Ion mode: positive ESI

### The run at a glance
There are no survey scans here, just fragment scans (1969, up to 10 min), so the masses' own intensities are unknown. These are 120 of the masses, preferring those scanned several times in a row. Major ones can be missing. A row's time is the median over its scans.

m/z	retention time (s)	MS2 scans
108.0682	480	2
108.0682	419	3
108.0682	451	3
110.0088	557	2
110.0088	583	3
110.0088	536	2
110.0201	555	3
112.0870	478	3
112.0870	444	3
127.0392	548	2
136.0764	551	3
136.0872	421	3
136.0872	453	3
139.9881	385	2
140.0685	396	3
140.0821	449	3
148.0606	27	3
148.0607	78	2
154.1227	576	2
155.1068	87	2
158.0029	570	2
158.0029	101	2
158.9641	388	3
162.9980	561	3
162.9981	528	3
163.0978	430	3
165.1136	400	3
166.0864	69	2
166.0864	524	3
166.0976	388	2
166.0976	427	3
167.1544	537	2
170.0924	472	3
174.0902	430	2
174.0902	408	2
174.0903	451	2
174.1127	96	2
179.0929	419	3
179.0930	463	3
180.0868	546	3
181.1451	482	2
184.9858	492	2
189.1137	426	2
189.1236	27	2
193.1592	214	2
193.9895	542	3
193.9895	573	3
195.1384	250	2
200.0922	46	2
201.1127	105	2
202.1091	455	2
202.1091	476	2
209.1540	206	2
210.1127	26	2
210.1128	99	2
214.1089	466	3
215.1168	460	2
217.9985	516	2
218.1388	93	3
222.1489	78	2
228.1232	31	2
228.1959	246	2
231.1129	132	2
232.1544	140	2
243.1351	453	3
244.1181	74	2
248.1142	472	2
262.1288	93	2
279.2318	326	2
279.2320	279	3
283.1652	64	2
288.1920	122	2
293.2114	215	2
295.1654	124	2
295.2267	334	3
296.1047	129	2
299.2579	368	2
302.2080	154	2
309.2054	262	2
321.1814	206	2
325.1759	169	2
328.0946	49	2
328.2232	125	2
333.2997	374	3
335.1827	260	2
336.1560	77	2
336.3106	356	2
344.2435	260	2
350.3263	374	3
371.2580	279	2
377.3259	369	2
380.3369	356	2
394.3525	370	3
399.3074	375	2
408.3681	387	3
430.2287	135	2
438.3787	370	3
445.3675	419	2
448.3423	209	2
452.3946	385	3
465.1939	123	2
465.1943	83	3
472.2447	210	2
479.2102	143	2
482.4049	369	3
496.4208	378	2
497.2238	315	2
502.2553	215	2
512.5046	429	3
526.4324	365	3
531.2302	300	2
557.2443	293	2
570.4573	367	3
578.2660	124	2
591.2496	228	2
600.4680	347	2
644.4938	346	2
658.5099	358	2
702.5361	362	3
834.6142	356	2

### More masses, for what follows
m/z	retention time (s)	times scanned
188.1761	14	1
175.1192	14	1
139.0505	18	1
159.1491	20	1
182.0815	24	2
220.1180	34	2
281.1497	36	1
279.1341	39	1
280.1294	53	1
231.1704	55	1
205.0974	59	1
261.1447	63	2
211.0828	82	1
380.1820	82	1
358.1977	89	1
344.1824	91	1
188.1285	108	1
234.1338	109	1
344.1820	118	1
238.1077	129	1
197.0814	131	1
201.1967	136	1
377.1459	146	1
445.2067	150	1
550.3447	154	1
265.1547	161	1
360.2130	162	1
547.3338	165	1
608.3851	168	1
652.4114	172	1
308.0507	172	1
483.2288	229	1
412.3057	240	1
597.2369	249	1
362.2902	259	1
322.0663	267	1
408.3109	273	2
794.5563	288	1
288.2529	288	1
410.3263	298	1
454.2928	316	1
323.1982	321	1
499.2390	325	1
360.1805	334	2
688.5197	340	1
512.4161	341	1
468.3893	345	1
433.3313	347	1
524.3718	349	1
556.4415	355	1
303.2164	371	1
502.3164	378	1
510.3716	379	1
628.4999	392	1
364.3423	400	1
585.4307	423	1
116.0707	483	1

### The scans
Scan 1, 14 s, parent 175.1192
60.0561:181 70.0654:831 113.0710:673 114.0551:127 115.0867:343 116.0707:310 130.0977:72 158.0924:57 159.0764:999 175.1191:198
Likely Arginine, NC(N)=NCCCC(N)C(=O)O (C6H14N4O2, [M+H]+).
Possible structures for C6H14N4O2 [M+H]+ (probability):
- Arginine, NC(N)=NCCCC(N)C(=O)O 0.88
- other 0.12
Peak assignments:
- 175.1191 = C6H15N4O2+ precursor
- 158.0924 = C6H12N3O2+
- 130.0977 = C5H12N3O+
- 116.0707 = C5H10NO2+
- 115.0867 = C5H11N2O+
- 114.0551 = C5H8NO2+
- 113.0710 = C5H9N2O+
- 70.0654 = C4H8N+

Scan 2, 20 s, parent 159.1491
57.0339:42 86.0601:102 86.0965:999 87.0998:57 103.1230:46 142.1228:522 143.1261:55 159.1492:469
C3:0 Cadaverine, C8H18N2O, [M+H]+, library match (level 2). SMILES CCC(=O)NCCCCCN Regioisomers cannot be ruled out by MS2.
Peak assignments:
- 159.1492 = C8H19N2O+ precursor
- 142.1228 = C8H16NO+
- 103.1230 = C5H15N2+
- 86.0965 = C5H12N+
- 86.0601 = C4H8NO+
- 57.0339 = C3H5O+

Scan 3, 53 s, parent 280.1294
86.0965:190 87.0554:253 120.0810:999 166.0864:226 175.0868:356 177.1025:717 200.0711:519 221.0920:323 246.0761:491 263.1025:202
Level 3: C13H17N3O4 | [M+H]+ | asparaginyl-phenylalanine or isomer | NC(=O)CC(N)C(=O)NC(Cc1ccccc1)C(=O)O.
Peak assignments:
- 263.1025 = C13H15N2O4+
- 221.0920 = C11H13N2O3+
- 200.0711 = C12H10NO2+
- 177.1025 = C10H13N2O+
- 175.0868 = C10H11N2O+
- 166.0864 = C9H12NO2+
- 120.0810 = C8H10N+
- 87.0554 = C3H7N2O+
- 86.0965 = C5H12N+

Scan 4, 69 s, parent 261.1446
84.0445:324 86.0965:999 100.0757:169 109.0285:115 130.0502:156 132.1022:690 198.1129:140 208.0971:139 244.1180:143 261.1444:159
gamma-Glutamylleucine, C11H20N2O5, [M+H]+, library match (level 2). SMILES CC(C)CC(NC(=O)CCC(N)C(=O)O)C(=O)O Stereochemistry is not determined.
Peak assignments:
- 261.1444 = C11H21N2O5+ precursor
- 244.1180 = C11H18NO5+
- 198.1129 = C10H16NO3+
- 132.1022 = C6H14NO2+
- 130.0502 = C5H8NO3+
- 86.0965 = C5H12N+
- 84.0445 = C4H6NO+

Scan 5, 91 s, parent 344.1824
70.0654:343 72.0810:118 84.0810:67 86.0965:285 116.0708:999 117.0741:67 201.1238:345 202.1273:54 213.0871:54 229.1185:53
Tentatively Asp-Ile-Pro, CCC(C)C(NC(=O)C(N)CC(=O)O)C(=O)N1CCCC1C(=O)O or a related isomer (C15H25N3O6, [M+H]+).
Peak assignments:
- 229.1185 = C10H17N2O4+
- 213.0871 = C9H13N2O4+
- 201.1238 = C9H17N2O3+
- 116.0708 = C5H10NO2+
- 86.0965 = C5H12N+
- 84.0810 = C5H10N+
- 72.0810 = C4H10N+
- 70.0654 = C4H8N+

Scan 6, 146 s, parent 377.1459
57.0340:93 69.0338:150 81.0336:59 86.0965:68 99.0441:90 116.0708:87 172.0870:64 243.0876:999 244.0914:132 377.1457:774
Putatively Riboflavin (C17H20N4O6, [M+H]+): Cc1cc2nc3c(=O)[nH]c(=O)nc-3n(CC(O)C(O)C(O)CO)c2cc1C Isomers are not excluded.
Peak assignments:
- 377.1457 = C17H21N4O6+ precursor
- 243.0876 = C12H11N4O2+
- 172.0870 = C10H10N3+
- 99.0441 = C5H7O2+
- 81.0336 = C5H5O+
- 69.0338 = C4H5O+
- 57.0340 = C3H5O+

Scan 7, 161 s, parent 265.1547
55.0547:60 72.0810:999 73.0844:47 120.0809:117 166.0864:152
Putatively Valylphenylalanine (C14H20N2O3, [M+H]+): CC(C)C(N)C(=O)NC(Cc1ccccc1)C(=O)O Isomers are not excluded.
Peak assignments:
- 166.0864 = C9H12NO2+
- 120.0809 = C8H10N+ phenylalanine immonium
- 72.0810 = C4H10N+ valine immonium
- 55.0547 = C4H7+

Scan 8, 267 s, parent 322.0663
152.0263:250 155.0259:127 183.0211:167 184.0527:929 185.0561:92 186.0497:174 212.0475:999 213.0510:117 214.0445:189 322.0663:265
Putatively Clopidogrel (C16H16ClNO2S, [M+H]+): COC(=O)C(c1ccccc1Cl)N1CCc2sccc2C1.
Peak assignments:
- 322.0663 = C16H17ClNO2S+ precursor
- 214.0445 = C10H13ClNS+
- 212.0475 = C10H11ClNO2+
- 186.0497 = C12H10S+•
- 184.0527 = C9H11ClNO+
- 183.0211 = C9H8ClO2+
- 155.0259 = C8H8ClO+
- 152.0263 = C8H7ClN+

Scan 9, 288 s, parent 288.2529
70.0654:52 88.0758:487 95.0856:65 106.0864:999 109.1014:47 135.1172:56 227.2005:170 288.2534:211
Tentative: Lauryl diethanolamide (C16H33NO3, [M+H]+), CCCCCCCCCCCC(=O)N(CCO)CCO, or a close isomer. Branching and double-bond position are not determined by this spectrum.
Peak assignments:
- 288.2534 = C16H34NO3+ precursor
- 227.2005 = C14H27O2+
- 109.1014 = C8H13+
- 106.0864 = C4H12NO2+
- 95.0856 = C7H11+
- 88.0758 = C4H10NO+
- 70.0654 = C4H8N+

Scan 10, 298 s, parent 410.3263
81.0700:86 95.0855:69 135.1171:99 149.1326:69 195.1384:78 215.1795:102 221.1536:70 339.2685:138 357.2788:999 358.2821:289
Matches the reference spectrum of Deoxycholic acid. Formula C24H40O4, ion [M+NH4]+, structure CC(CCC(=O)O)C1CCC2C3CCC4CC(O)CCC4(C)C3CC(O)C12C. Could also be ChenoDeoxyCholic acid (CC(CCC(=O)O)C1CCC2C3C(O)CC4CC(O)CCC4(C)C3CCC12C).
Peak assignments:
- 357.2788 = C24H37O2+
- 339.2685 = C24H35O+
- 221.1536 = C14H21O2+
- 215.1795 = C16H23+
- 195.1384 = C12H19O2+
- 149.1326 = C11H17+
- 135.1171 = C10H15+
- 95.0855 = C7H11+
- 81.0700 = C6H9+

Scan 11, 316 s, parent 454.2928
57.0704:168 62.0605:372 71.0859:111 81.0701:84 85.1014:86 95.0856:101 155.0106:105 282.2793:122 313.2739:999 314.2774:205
Lipid: LPE 16:0 (C21H44NO7P, [M+H]+). The spectrum gives chain length, not branching or attachment site.
Peak assignments:
- 313.2739 = C19H37O3+
- 282.2793 = C18H36NO+
- 155.0106 = C3H8O5P+
- 95.0856 = C7H11+
- 85.1014 = C6H13+
- 81.0701 = C6H9+
- 71.0859 = C5H11+
- 62.0605 = C2H8NO+
- 57.0704 = C4H9+

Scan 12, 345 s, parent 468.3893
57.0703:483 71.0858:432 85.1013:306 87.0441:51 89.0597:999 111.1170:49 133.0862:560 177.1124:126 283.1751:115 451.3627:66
Tentatively Hexaethylene glycol monododecyl ether, CCCCCCCCCCCCOCCOCCOCCOCCOCCOCCO or a related isomer (C24H50O7, [M+NH4]+).
Peak assignments:
- 451.3627 = C24H51O7+
- 283.1751 = C12H27O7+
- 111.1170 = C8H15+
- 87.0441 = C4H7O2+
- 85.1013 = C6H13+
- 71.0858 = C5H11+
- 57.0703 = C4H9+

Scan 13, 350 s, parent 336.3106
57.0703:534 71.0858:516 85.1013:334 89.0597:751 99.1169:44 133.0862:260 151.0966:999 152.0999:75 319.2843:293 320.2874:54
[M+NH4]+ of C18H38O4; probably Triethylene Glycol Monododecyl Ether, CCCCCCCCCCCCOCCOCCOCCO or a near isomer.
Peak assignments:
- 319.2843 = C18H39O4+
- 151.0966 = C6H15O4+
- 99.1169 = C7H15+
- 85.1013 = C6H13+
- 71.0858 = C5H11+
- 57.0703 = C4H9+

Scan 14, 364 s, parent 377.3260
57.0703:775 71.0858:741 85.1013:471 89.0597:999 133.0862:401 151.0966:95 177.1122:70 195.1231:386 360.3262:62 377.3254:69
Tentatively 2-[2-[2-(2-tridecoxyethoxy)ethoxy]ethoxy]ethanol, CCCCCCCCCCCCCOCCOCCOCCOCCO or a related isomer (C21H44O5, [M+H]+). Likely class: Organooxygen compounds.
Peak assignments:
- 377.3254 = C21H45O5+ precursor
- 195.1231 = C8H19O5+
- 151.0966 = C6H15O4+
- 85.1013 = C6H13+
- 71.0858 = C5H11+
- 57.0703 = C4H9+

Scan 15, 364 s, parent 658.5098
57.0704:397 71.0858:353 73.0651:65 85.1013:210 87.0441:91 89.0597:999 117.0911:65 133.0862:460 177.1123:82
Tentatively C13-Alcohol-10-ethoxylate, CCCCCCCCCCCCCOCCOCCOCCOCCOCCOCCOCCOCCOCCOCCO or a related isomer (C33H68O11, [M+NH4]+).
Possible structures for C33H68O11 [M+NH4]+ (probability):
- C13-Alcohol-10-ethoxylate, CCCCCCCCCCCCCOCCOCCOCCOCCOCCOCCOCCOCCOCCOCCO 0.38
- CC(C)CCCCCCCCCCOCCOCCOCCOCCOCCOCCOCCOCCOCCOCCO 0.04
- other 0.58
Peak assignments:
- 177.1123 = C8H17O4+
- 133.0862 = C6H13O3+
- 117.0911 = C6H13O2+
- 89.0597 = C4H9O2+
- 87.0441 = C4H7O2+
- 85.1013 = C6H13+
- 73.0651 = C4H9O+
- 71.0858 = C5H11+
- 57.0704 = C4H9+

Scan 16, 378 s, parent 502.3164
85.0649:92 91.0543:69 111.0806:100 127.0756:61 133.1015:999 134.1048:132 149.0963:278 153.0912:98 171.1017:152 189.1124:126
C29H40O6, [M+NH4]+: CCCc1ccc(C2OC(C(O)CO)C3OC(c4ccc(CCC)cc4)OC(CCC)C3O2)cc1 or an isomer (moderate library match).
Peak assignments:
- 189.1124 = C9H17O4+
- 171.1017 = C9H15O3+
- 153.0912 = C9H13O2+
- 149.0963 = C10H13O+
- 133.1015 = C10H13+
- 91.0543 = C7H7+
- 85.0649 = C5H9O+

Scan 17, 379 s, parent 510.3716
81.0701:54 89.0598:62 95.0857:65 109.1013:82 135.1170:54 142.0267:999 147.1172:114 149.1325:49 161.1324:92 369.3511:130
Level 3: C29H52NO4P | [M+H]+ | CC(C)CCCC(C)C1CCC2C3CC=C4CC(OP(=O)(O)OCCN)CCC4(C)C3CCC12C or isomer.
Peak assignments:
- 369.3511 = C27H45+
- 161.1324 = C12H17+
- 149.1325 = C11H17+
- 147.1172 = C11H15+
- 142.0267 = C2H9NO4P+
- 135.1170 = C10H15+
- 109.1013 = C8H13+
- 95.0857 = C7H11+
- 81.0701 = C6H9+

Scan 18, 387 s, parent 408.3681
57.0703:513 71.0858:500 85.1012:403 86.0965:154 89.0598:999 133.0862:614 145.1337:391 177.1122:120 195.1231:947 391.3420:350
Tentatively 2-[2-[2-(2-tetradecoxyethoxy)ethoxy]ethoxy]ethanol, CCCCCCCCCCCCCCOCCOCCOCCOCCO or a related isomer (C22H46O5, [M+NH4]+).
Peak assignments:
- 391.3420 = C22H47O5+
- 195.1231 = C8H19O5+
- 85.1012 = C6H13+
- 71.0858 = C5H11+
- 57.0703 = C4H9+

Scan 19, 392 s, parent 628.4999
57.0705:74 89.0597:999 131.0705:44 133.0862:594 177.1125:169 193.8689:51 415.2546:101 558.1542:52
Tentatively CCCCCCCCCCCCCCOCCOCCOCCOCCOCCOCCOCCOCCOCCO or a related isomer (C32H66O10, [M+NH4]+).
Peak assignments:
- 415.2546 = C18H39O10+
- 177.1125 = C8H17O4+
- 133.0862 = C6H13O3+
- 131.0705 = C6H11O3+
- 89.0597 = C4H9O2+
- 57.0705 = C4H9+

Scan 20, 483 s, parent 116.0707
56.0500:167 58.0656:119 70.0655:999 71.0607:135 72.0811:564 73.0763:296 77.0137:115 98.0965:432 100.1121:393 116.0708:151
[M+H]+ of C5H9NO2; best candidate, uncertain: Proline, O=C(O)C1CCCN1.
Possible structures for C5H9NO2 [M+H]+ (probability):
- Proline, O=C(O)C1CCCN1 0.70
- 2-(prop-1-enylamino)acetic acid, CC=CNCC(=O)O 0.05
- other 0.25
Peak assignments:
- 116.0708 = C5H10NO2+ precursor
- 72.0811 = C4H10N+
- 70.0655 = C4H8N+
- 58.0656 = C3H8N+
- 56.0500 = C3H6N+

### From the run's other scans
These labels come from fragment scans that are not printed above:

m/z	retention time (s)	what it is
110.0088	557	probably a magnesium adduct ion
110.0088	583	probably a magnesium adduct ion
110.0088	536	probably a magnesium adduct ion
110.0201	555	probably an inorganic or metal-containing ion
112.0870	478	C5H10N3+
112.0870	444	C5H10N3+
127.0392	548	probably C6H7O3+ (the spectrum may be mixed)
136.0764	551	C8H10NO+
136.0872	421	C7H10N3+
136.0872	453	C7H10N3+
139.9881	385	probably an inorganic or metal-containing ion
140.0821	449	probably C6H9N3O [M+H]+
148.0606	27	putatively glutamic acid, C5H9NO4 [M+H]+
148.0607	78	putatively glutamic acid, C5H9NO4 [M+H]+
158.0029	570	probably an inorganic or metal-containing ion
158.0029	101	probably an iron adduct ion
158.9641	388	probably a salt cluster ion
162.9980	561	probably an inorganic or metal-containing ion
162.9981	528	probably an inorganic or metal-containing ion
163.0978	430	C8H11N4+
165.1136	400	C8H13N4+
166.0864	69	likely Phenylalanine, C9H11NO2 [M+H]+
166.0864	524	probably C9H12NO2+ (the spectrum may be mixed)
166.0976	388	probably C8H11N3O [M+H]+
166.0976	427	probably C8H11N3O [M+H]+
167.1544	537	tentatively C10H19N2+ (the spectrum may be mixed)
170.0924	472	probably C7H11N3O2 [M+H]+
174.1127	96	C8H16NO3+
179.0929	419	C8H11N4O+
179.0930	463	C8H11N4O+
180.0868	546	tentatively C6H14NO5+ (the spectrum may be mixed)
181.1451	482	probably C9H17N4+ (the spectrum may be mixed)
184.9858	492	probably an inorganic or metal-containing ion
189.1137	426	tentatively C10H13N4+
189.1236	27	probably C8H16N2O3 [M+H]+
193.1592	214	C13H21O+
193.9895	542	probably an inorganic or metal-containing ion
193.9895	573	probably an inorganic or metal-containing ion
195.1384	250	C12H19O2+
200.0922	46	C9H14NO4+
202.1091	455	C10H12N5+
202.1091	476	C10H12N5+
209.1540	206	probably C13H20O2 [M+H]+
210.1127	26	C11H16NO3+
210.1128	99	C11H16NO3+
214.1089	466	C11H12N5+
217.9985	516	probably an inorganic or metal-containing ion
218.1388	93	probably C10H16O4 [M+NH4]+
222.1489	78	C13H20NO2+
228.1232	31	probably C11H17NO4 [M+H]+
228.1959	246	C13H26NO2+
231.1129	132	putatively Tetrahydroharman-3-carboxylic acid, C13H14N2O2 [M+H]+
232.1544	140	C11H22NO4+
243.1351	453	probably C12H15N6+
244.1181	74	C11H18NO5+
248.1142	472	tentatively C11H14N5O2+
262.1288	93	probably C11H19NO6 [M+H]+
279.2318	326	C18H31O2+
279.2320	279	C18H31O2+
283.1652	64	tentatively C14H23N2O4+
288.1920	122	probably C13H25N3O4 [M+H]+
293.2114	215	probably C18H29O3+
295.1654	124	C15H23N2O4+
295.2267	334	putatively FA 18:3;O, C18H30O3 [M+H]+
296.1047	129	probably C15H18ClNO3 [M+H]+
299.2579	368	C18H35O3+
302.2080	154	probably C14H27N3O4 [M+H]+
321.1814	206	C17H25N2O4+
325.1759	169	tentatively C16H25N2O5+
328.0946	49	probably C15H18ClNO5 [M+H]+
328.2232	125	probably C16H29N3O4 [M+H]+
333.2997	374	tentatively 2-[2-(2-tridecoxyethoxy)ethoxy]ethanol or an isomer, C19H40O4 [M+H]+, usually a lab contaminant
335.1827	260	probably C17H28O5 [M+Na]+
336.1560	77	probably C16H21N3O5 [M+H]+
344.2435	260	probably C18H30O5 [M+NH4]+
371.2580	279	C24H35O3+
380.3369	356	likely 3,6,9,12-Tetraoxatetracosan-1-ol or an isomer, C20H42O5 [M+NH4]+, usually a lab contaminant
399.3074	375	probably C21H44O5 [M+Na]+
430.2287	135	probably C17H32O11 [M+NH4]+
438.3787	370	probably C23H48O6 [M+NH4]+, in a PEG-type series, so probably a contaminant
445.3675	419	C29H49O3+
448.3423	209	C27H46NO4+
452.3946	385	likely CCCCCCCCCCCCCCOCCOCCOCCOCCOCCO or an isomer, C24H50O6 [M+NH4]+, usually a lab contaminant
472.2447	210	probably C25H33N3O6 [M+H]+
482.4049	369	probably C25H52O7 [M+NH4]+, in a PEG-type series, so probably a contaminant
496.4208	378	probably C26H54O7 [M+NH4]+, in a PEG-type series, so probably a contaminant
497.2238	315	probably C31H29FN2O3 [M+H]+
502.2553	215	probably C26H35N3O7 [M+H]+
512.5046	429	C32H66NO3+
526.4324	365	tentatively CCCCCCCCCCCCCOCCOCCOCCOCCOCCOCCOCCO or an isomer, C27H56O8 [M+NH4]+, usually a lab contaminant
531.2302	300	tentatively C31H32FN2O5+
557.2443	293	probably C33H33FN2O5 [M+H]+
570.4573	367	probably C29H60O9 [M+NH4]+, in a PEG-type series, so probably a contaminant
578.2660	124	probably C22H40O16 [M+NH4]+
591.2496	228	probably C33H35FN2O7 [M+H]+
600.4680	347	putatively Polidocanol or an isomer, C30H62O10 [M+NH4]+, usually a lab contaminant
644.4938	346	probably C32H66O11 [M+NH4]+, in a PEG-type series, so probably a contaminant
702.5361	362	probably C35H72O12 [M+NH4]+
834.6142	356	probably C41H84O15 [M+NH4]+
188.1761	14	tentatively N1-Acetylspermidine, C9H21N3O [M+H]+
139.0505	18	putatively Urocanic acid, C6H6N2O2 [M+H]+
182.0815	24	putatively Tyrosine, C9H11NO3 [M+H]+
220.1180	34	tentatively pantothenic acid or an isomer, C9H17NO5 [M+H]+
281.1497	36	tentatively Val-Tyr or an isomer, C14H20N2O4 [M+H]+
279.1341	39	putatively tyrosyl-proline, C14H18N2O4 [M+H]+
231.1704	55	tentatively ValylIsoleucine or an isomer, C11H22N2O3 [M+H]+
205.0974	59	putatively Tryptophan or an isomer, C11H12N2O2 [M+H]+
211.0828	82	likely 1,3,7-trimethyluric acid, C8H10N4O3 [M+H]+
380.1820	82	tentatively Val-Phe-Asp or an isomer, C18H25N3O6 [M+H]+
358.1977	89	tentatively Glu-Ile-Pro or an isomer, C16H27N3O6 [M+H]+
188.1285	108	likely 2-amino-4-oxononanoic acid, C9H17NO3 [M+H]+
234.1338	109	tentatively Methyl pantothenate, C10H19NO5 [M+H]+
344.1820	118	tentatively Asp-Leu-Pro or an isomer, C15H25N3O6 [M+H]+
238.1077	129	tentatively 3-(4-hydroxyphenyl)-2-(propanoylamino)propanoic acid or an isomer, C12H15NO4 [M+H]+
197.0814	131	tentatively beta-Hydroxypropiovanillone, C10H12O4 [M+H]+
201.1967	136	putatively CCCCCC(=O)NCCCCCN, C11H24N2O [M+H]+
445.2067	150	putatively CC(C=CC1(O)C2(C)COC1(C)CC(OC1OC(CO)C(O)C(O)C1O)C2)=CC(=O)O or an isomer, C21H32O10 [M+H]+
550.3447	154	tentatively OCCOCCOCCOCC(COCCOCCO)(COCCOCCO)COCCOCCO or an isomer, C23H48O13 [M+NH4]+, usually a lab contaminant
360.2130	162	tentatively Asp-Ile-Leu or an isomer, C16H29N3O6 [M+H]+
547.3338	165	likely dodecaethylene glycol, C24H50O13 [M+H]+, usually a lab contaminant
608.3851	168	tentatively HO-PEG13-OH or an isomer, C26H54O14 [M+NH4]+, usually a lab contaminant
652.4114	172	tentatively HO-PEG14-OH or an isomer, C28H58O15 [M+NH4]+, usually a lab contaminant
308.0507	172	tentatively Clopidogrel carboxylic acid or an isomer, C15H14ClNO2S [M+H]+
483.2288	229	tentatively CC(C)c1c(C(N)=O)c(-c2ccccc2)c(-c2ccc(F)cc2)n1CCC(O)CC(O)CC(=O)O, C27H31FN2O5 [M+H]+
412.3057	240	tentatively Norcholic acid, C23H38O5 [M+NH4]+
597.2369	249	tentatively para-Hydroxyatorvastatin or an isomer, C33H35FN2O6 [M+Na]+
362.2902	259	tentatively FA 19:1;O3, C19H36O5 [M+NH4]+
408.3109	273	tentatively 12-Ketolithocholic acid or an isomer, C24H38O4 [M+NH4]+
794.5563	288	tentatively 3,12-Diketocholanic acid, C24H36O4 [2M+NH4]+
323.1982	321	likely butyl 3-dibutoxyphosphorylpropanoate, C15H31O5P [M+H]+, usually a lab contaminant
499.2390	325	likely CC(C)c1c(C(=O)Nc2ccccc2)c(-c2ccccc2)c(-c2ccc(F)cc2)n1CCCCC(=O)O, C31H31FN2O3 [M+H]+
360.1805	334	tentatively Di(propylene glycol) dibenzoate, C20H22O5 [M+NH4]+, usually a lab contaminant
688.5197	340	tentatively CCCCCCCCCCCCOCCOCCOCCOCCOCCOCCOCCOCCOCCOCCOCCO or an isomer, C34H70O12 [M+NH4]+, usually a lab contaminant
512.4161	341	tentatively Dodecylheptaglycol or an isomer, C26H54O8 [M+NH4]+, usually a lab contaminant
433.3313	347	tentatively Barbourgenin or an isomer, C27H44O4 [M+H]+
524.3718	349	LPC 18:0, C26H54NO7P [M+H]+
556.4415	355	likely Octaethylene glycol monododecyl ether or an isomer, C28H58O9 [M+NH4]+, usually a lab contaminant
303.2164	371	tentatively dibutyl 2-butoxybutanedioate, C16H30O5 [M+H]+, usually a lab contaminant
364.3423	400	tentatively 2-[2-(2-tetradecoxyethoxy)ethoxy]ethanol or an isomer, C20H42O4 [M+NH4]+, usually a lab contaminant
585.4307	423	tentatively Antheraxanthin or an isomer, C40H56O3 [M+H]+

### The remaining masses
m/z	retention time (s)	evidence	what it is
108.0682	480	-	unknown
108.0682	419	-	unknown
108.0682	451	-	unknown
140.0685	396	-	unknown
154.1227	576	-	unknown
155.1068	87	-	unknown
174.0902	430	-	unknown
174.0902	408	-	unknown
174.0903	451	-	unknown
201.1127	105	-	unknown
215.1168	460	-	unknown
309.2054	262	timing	probably [M+H-H2O]+ of the molecule that gives 344.2435 (C18H30O5)
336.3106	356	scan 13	likely Triethylene Glycol Monododecyl Ether or an isomer, C18H38O4 [M+NH4]+, usually a lab contaminant
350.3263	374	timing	probably [M+NH4]+ of the molecule that gives 333.2997 (tentatively 2-[2-(2-tridecoxyethoxy)ethoxy]ethanol or an isomer), usually a lab contaminant
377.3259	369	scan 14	tentatively 2-[2-[2-(2-tridecoxyethoxy)ethoxy]ethoxy]ethanol or an isomer, C21H44O5 [M+H]+, usually a lab contaminant
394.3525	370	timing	probably [M+NH4]+ of the molecule that gives 377.3259 (C21H44O5), usually a lab contaminant
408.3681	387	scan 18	tentatively 2-[2-[2-(2-tetradecoxyethoxy)ethoxy]ethoxy]ethanol or an isomer, C22H46O5 [M+NH4]+, usually a lab contaminant
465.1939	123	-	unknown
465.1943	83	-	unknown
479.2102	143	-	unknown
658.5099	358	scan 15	tentatively C13-Alcohol-10-ethoxylate or an isomer, C33H68O11 [M+NH4]+, usually a lab contaminant
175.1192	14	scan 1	likely Arginine, C6H14N4O2 [M+H]+
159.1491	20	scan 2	putatively C3:0 Cadaverine, C8H18N2O [M+H]+
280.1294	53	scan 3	tentatively asparaginyl-phenylalanine or an isomer, C13H17N3O4 [M+H]+
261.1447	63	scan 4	putatively gamma-Glutamylleucine or an isomer, C11H20N2O5 [M+H]+
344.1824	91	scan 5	tentatively Asp-Ile-Pro or an isomer, C15H25N3O6 [M+H]+
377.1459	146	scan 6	putatively Riboflavin, C17H20N4O6 [M+H]+
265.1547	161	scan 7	putatively Valylphenylalanine, C14H20N2O3 [M+H]+
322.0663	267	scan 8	putatively Clopidogrel, C16H16ClNO2S [M+H]+
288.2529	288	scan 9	tentatively Lauryl diethanolamide or an isomer, C16H33NO3 [M+H]+, usually a lab contaminant
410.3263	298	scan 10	putatively Deoxycholic acid or an isomer, C24H40O4 [M+NH4]+
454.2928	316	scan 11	LPE 16:0, C21H44NO7P [M+H]+
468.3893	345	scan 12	tentatively Hexaethylene glycol monododecyl ether or an isomer, C24H50O7 [M+NH4]+, usually a lab contaminant
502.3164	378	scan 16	tentatively CCCc1ccc(C2OC(C(O)CO)C3OC(c4ccc(CCC)cc4)OC(CCC)C3O2)cc1 or an isomer, C29H40O6 [M+NH4]+
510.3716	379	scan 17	tentatively CC(C)CCCC(C)C1CCC2C3CC=C4CC(OP(=O)(O)OCCN)CCC4(C)C3CCC12C or an isomer, C29H52NO4P [M+H]+
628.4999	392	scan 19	tentatively CCCCCCCCCCCCCCOCCOCCOCCOCCOCCOCCOCCOCCOCCO or an isomer, C32H66O10 [M+NH4]+, usually a lab contaminant
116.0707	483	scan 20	tentatively Proline, C5H9NO2 [M+H]+

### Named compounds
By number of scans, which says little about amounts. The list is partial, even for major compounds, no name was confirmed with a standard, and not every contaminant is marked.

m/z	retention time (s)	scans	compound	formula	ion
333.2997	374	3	tentatively 2-[2-(2-tridecoxyethoxy)ethoxy]ethanol or an isomer, usually a lab contaminant	C19H40O4	[M+H]+
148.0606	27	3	putatively glutamic acid	C5H9NO4	[M+H]+
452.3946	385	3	likely CCCCCCCCCCCCCCOCCOCCOCCOCCOCCO or an isomer, usually a lab contaminant	C24H50O6	[M+NH4]+
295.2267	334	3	putatively FA 18:3;O	C18H30O3	[M+H]+
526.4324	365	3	tentatively CCCCCCCCCCCCCOCCOCCOCCOCCOCCOCCOCCO or an isomer, usually a lab contaminant	C27H56O8	[M+NH4]+
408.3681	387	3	tentatively 2-[2-[2-(2-tetradecoxyethoxy)ethoxy]ethoxy]ethanol or an isomer, usually a lab contaminant	C22H46O5	[M+NH4]+
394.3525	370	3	tentatively 2-[2-[2-(2-tridecoxyethoxy)ethoxy]ethoxy]ethanol or an isomer, usually a lab contaminant	C21H44O5	probably [M+NH4]+
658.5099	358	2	tentatively C13-Alcohol-10-ethoxylate or an isomer, usually a lab contaminant	C33H68O11	[M+NH4]+
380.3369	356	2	likely 3,6,9,12-Tetraoxatetracosan-1-ol or an isomer, usually a lab contaminant	C20H42O5	[M+NH4]+
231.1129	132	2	putatively Tetrahydroharman-3-carboxylic acid	C13H14N2O2	[M+H]+
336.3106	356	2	likely Triethylene Glycol Monododecyl Ether or an isomer, usually a lab contaminant	C18H38O4	[M+NH4]+
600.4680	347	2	putatively Polidocanol or an isomer, usually a lab contaminant	C30H62O10	[M+NH4]+
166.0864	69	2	likely Phenylalanine	C9H11NO2	[M+H]+
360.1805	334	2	tentatively Di(propylene glycol) dibenzoate, usually a lab contaminant	C20H22O5	[M+NH4]+
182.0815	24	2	putatively Tyrosine	C9H11NO3	[M+H]+
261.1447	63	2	putatively gamma-Glutamylleucine or an isomer	C11H20N2O5	[M+H]+
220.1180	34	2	tentatively pantothenic acid or an isomer	C9H17NO5	[M+H]+
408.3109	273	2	tentatively 12-Ketolithocholic acid or an isomer	C24H38O4	[M+NH4]+
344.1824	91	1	tentatively Asp-Ile-Pro or an isomer	C15H25N3O6	[M+H]+
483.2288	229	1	tentatively CC(C)c1c(C(N)=O)c(-c2ccccc2)c(-c2ccc(F)cc2)n1CCC(O)CC(O)CC(=O)O	C27H31FN2O5	[M+H]+
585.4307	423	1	tentatively Antheraxanthin or an isomer	C40H56O3	[M+H]+
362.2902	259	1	tentatively FA 19:1;O3	C19H36O5	[M+NH4]+
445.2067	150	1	putatively CC(C=CC1(O)C2(C)COC1(C)CC(OC1OC(CO)C(O)C(O)C1O)C2)=CC(=O)O or an isomer	C21H32O10	[M+H]+
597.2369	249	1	tentatively para-Hydroxyatorvastatin or an isomer	C33H35FN2O6	[M+Na]+
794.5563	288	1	tentatively 3,12-Diketocholanic acid	C24H36O4	[2M+NH4]+
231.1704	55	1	tentatively ValylIsoleucine or an isomer	C11H22N2O3	[M+H]+
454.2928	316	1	LPE 16:0	C21H44NO7P	[M+H]+
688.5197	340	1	tentatively CCCCCCCCCCCCOCCOCCOCCOCCOCCOCCOCCOCCOCCOCCOCCO or an isomer, usually a lab contaminant	C34H70O12	[M+NH4]+
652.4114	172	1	tentatively HO-PEG14-OH or an isomer, usually a lab contaminant	C28H58O15	[M+NH4]+
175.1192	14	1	likely Arginine	C6H14N4O2	[M+H]+
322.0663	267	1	putatively Clopidogrel	C16H16ClNO2S	[M+H]+
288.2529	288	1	tentatively Lauryl diethanolamide or an isomer, usually a lab contaminant	C16H33NO3	[M+H]+
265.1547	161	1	putatively Valylphenylalanine	C14H20N2O3	[M+H]+
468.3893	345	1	tentatively Hexaethylene glycol monododecyl ether or an isomer, usually a lab contaminant	C24H50O7	[M+NH4]+
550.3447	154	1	tentatively OCCOCCOCCOCC(COCCOCCO)(COCCOCCO)COCCOCCO or an isomer, usually a lab contaminant	C23H48O13	[M+NH4]+
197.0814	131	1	tentatively beta-Hydroxypropiovanillone	C10H12O4	[M+H]+
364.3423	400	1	tentatively 2-[2-(2-tetradecoxyethoxy)ethoxy]ethanol or an isomer, usually a lab contaminant	C20H42O4	[M+NH4]+
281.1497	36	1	tentatively Val-Tyr or an isomer	C14H20N2O4	[M+H]+
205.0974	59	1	putatively Tryptophan or an isomer	C11H12N2O2	[M+H]+
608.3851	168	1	tentatively HO-PEG13-OH or an isomer, usually a lab contaminant	C26H54O14	[M+NH4]+
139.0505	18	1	putatively Urocanic acid	C6H6N2O2	[M+H]+
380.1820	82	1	tentatively Val-Phe-Asp or an isomer	C18H25N3O6	[M+H]+
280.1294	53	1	tentatively asparaginyl-phenylalanine or an isomer	C13H17N3O4	[M+H]+
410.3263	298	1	putatively Deoxycholic acid or an isomer	C24H40O4	[M+NH4]+
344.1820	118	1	tentatively Asp-Leu-Pro or an isomer	C15H25N3O6	[M+H]+
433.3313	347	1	tentatively Barbourgenin or an isomer	C27H44O4	[M+H]+
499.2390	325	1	likely CC(C)c1c(C(=O)Nc2ccccc2)c(-c2ccccc2)c(-c2ccc(F)cc2)n1CCCCC(=O)O	C31H31FN2O3	[M+H]+
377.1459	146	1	putatively Riboflavin	C17H20N4O6	[M+H]+
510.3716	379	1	tentatively CC(C)CCCC(C)C1CCC2C3CC=C4CC(OP(=O)(O)OCCN)CCC4(C)C3CCC12C or an isomer	C29H52NO4P	[M+H]+
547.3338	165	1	likely dodecaethylene glycol, usually a lab contaminant	C24H50O13	[M+H]+
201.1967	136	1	putatively CCCCCC(=O)NCCCCCN	C11H24N2O	[M+H]+
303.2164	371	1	tentatively dibutyl 2-butoxybutanedioate, usually a lab contaminant	C16H30O5	[M+H]+
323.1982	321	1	likely butyl 3-dibutoxyphosphorylpropanoate, usually a lab contaminant	C15H31O5P	[M+H]+
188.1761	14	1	tentatively N1-Acetylspermidine	C9H21N3O	[M+H]+
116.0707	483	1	tentatively Proline	C5H9NO2	[M+H]+
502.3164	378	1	tentatively CCCc1ccc(C2OC(C(O)CO)C3OC(c4ccc(CCC)cc4)OC(CCC)C3O2)cc1 or an isomer	C29H40O6	[M+NH4]+
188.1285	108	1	likely 2-amino-4-oxononanoic acid	C9H17NO3	[M+H]+
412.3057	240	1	tentatively Norcholic acid	C23H38O5	[M+NH4]+
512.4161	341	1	tentatively Dodecylheptaglycol or an isomer, usually a lab contaminant	C26H54O8	[M+NH4]+
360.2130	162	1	tentatively Asp-Ile-Leu or an isomer	C16H29N3O6	[M+H]+
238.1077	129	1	tentatively 3-(4-hydroxyphenyl)-2-(propanoylamino)propanoic acid or an isomer	C12H15NO4	[M+H]+
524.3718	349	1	LPC 18:0	C26H54NO7P	[M+H]+
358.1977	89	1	tentatively Glu-Ile-Pro or an isomer	C16H27N3O6	[M+H]+
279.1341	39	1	putatively tyrosyl-proline	C14H18N2O4	[M+H]+
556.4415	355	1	likely Octaethylene glycol monododecyl ether or an isomer, usually a lab contaminant	C28H58O9	[M+NH4]+
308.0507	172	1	tentatively Clopidogrel carboxylic acid or an isomer	C15H14ClNO2S	[M+H]+
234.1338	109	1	tentatively Methyl pantothenate	C10H19NO5	[M+H]+
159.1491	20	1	putatively C3:0 Cadaverine	C8H18N2O	[M+H]+
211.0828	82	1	likely 1,3,7-trimethyluric acid	C8H10N4O3	[M+H]+
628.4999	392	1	tentatively CCCCCCCCCCCCCCOCCOCCOCCOCCOCCOCCOCCOCCOCCO or an isomer, usually a lab contaminant	C32H66O10	[M+NH4]+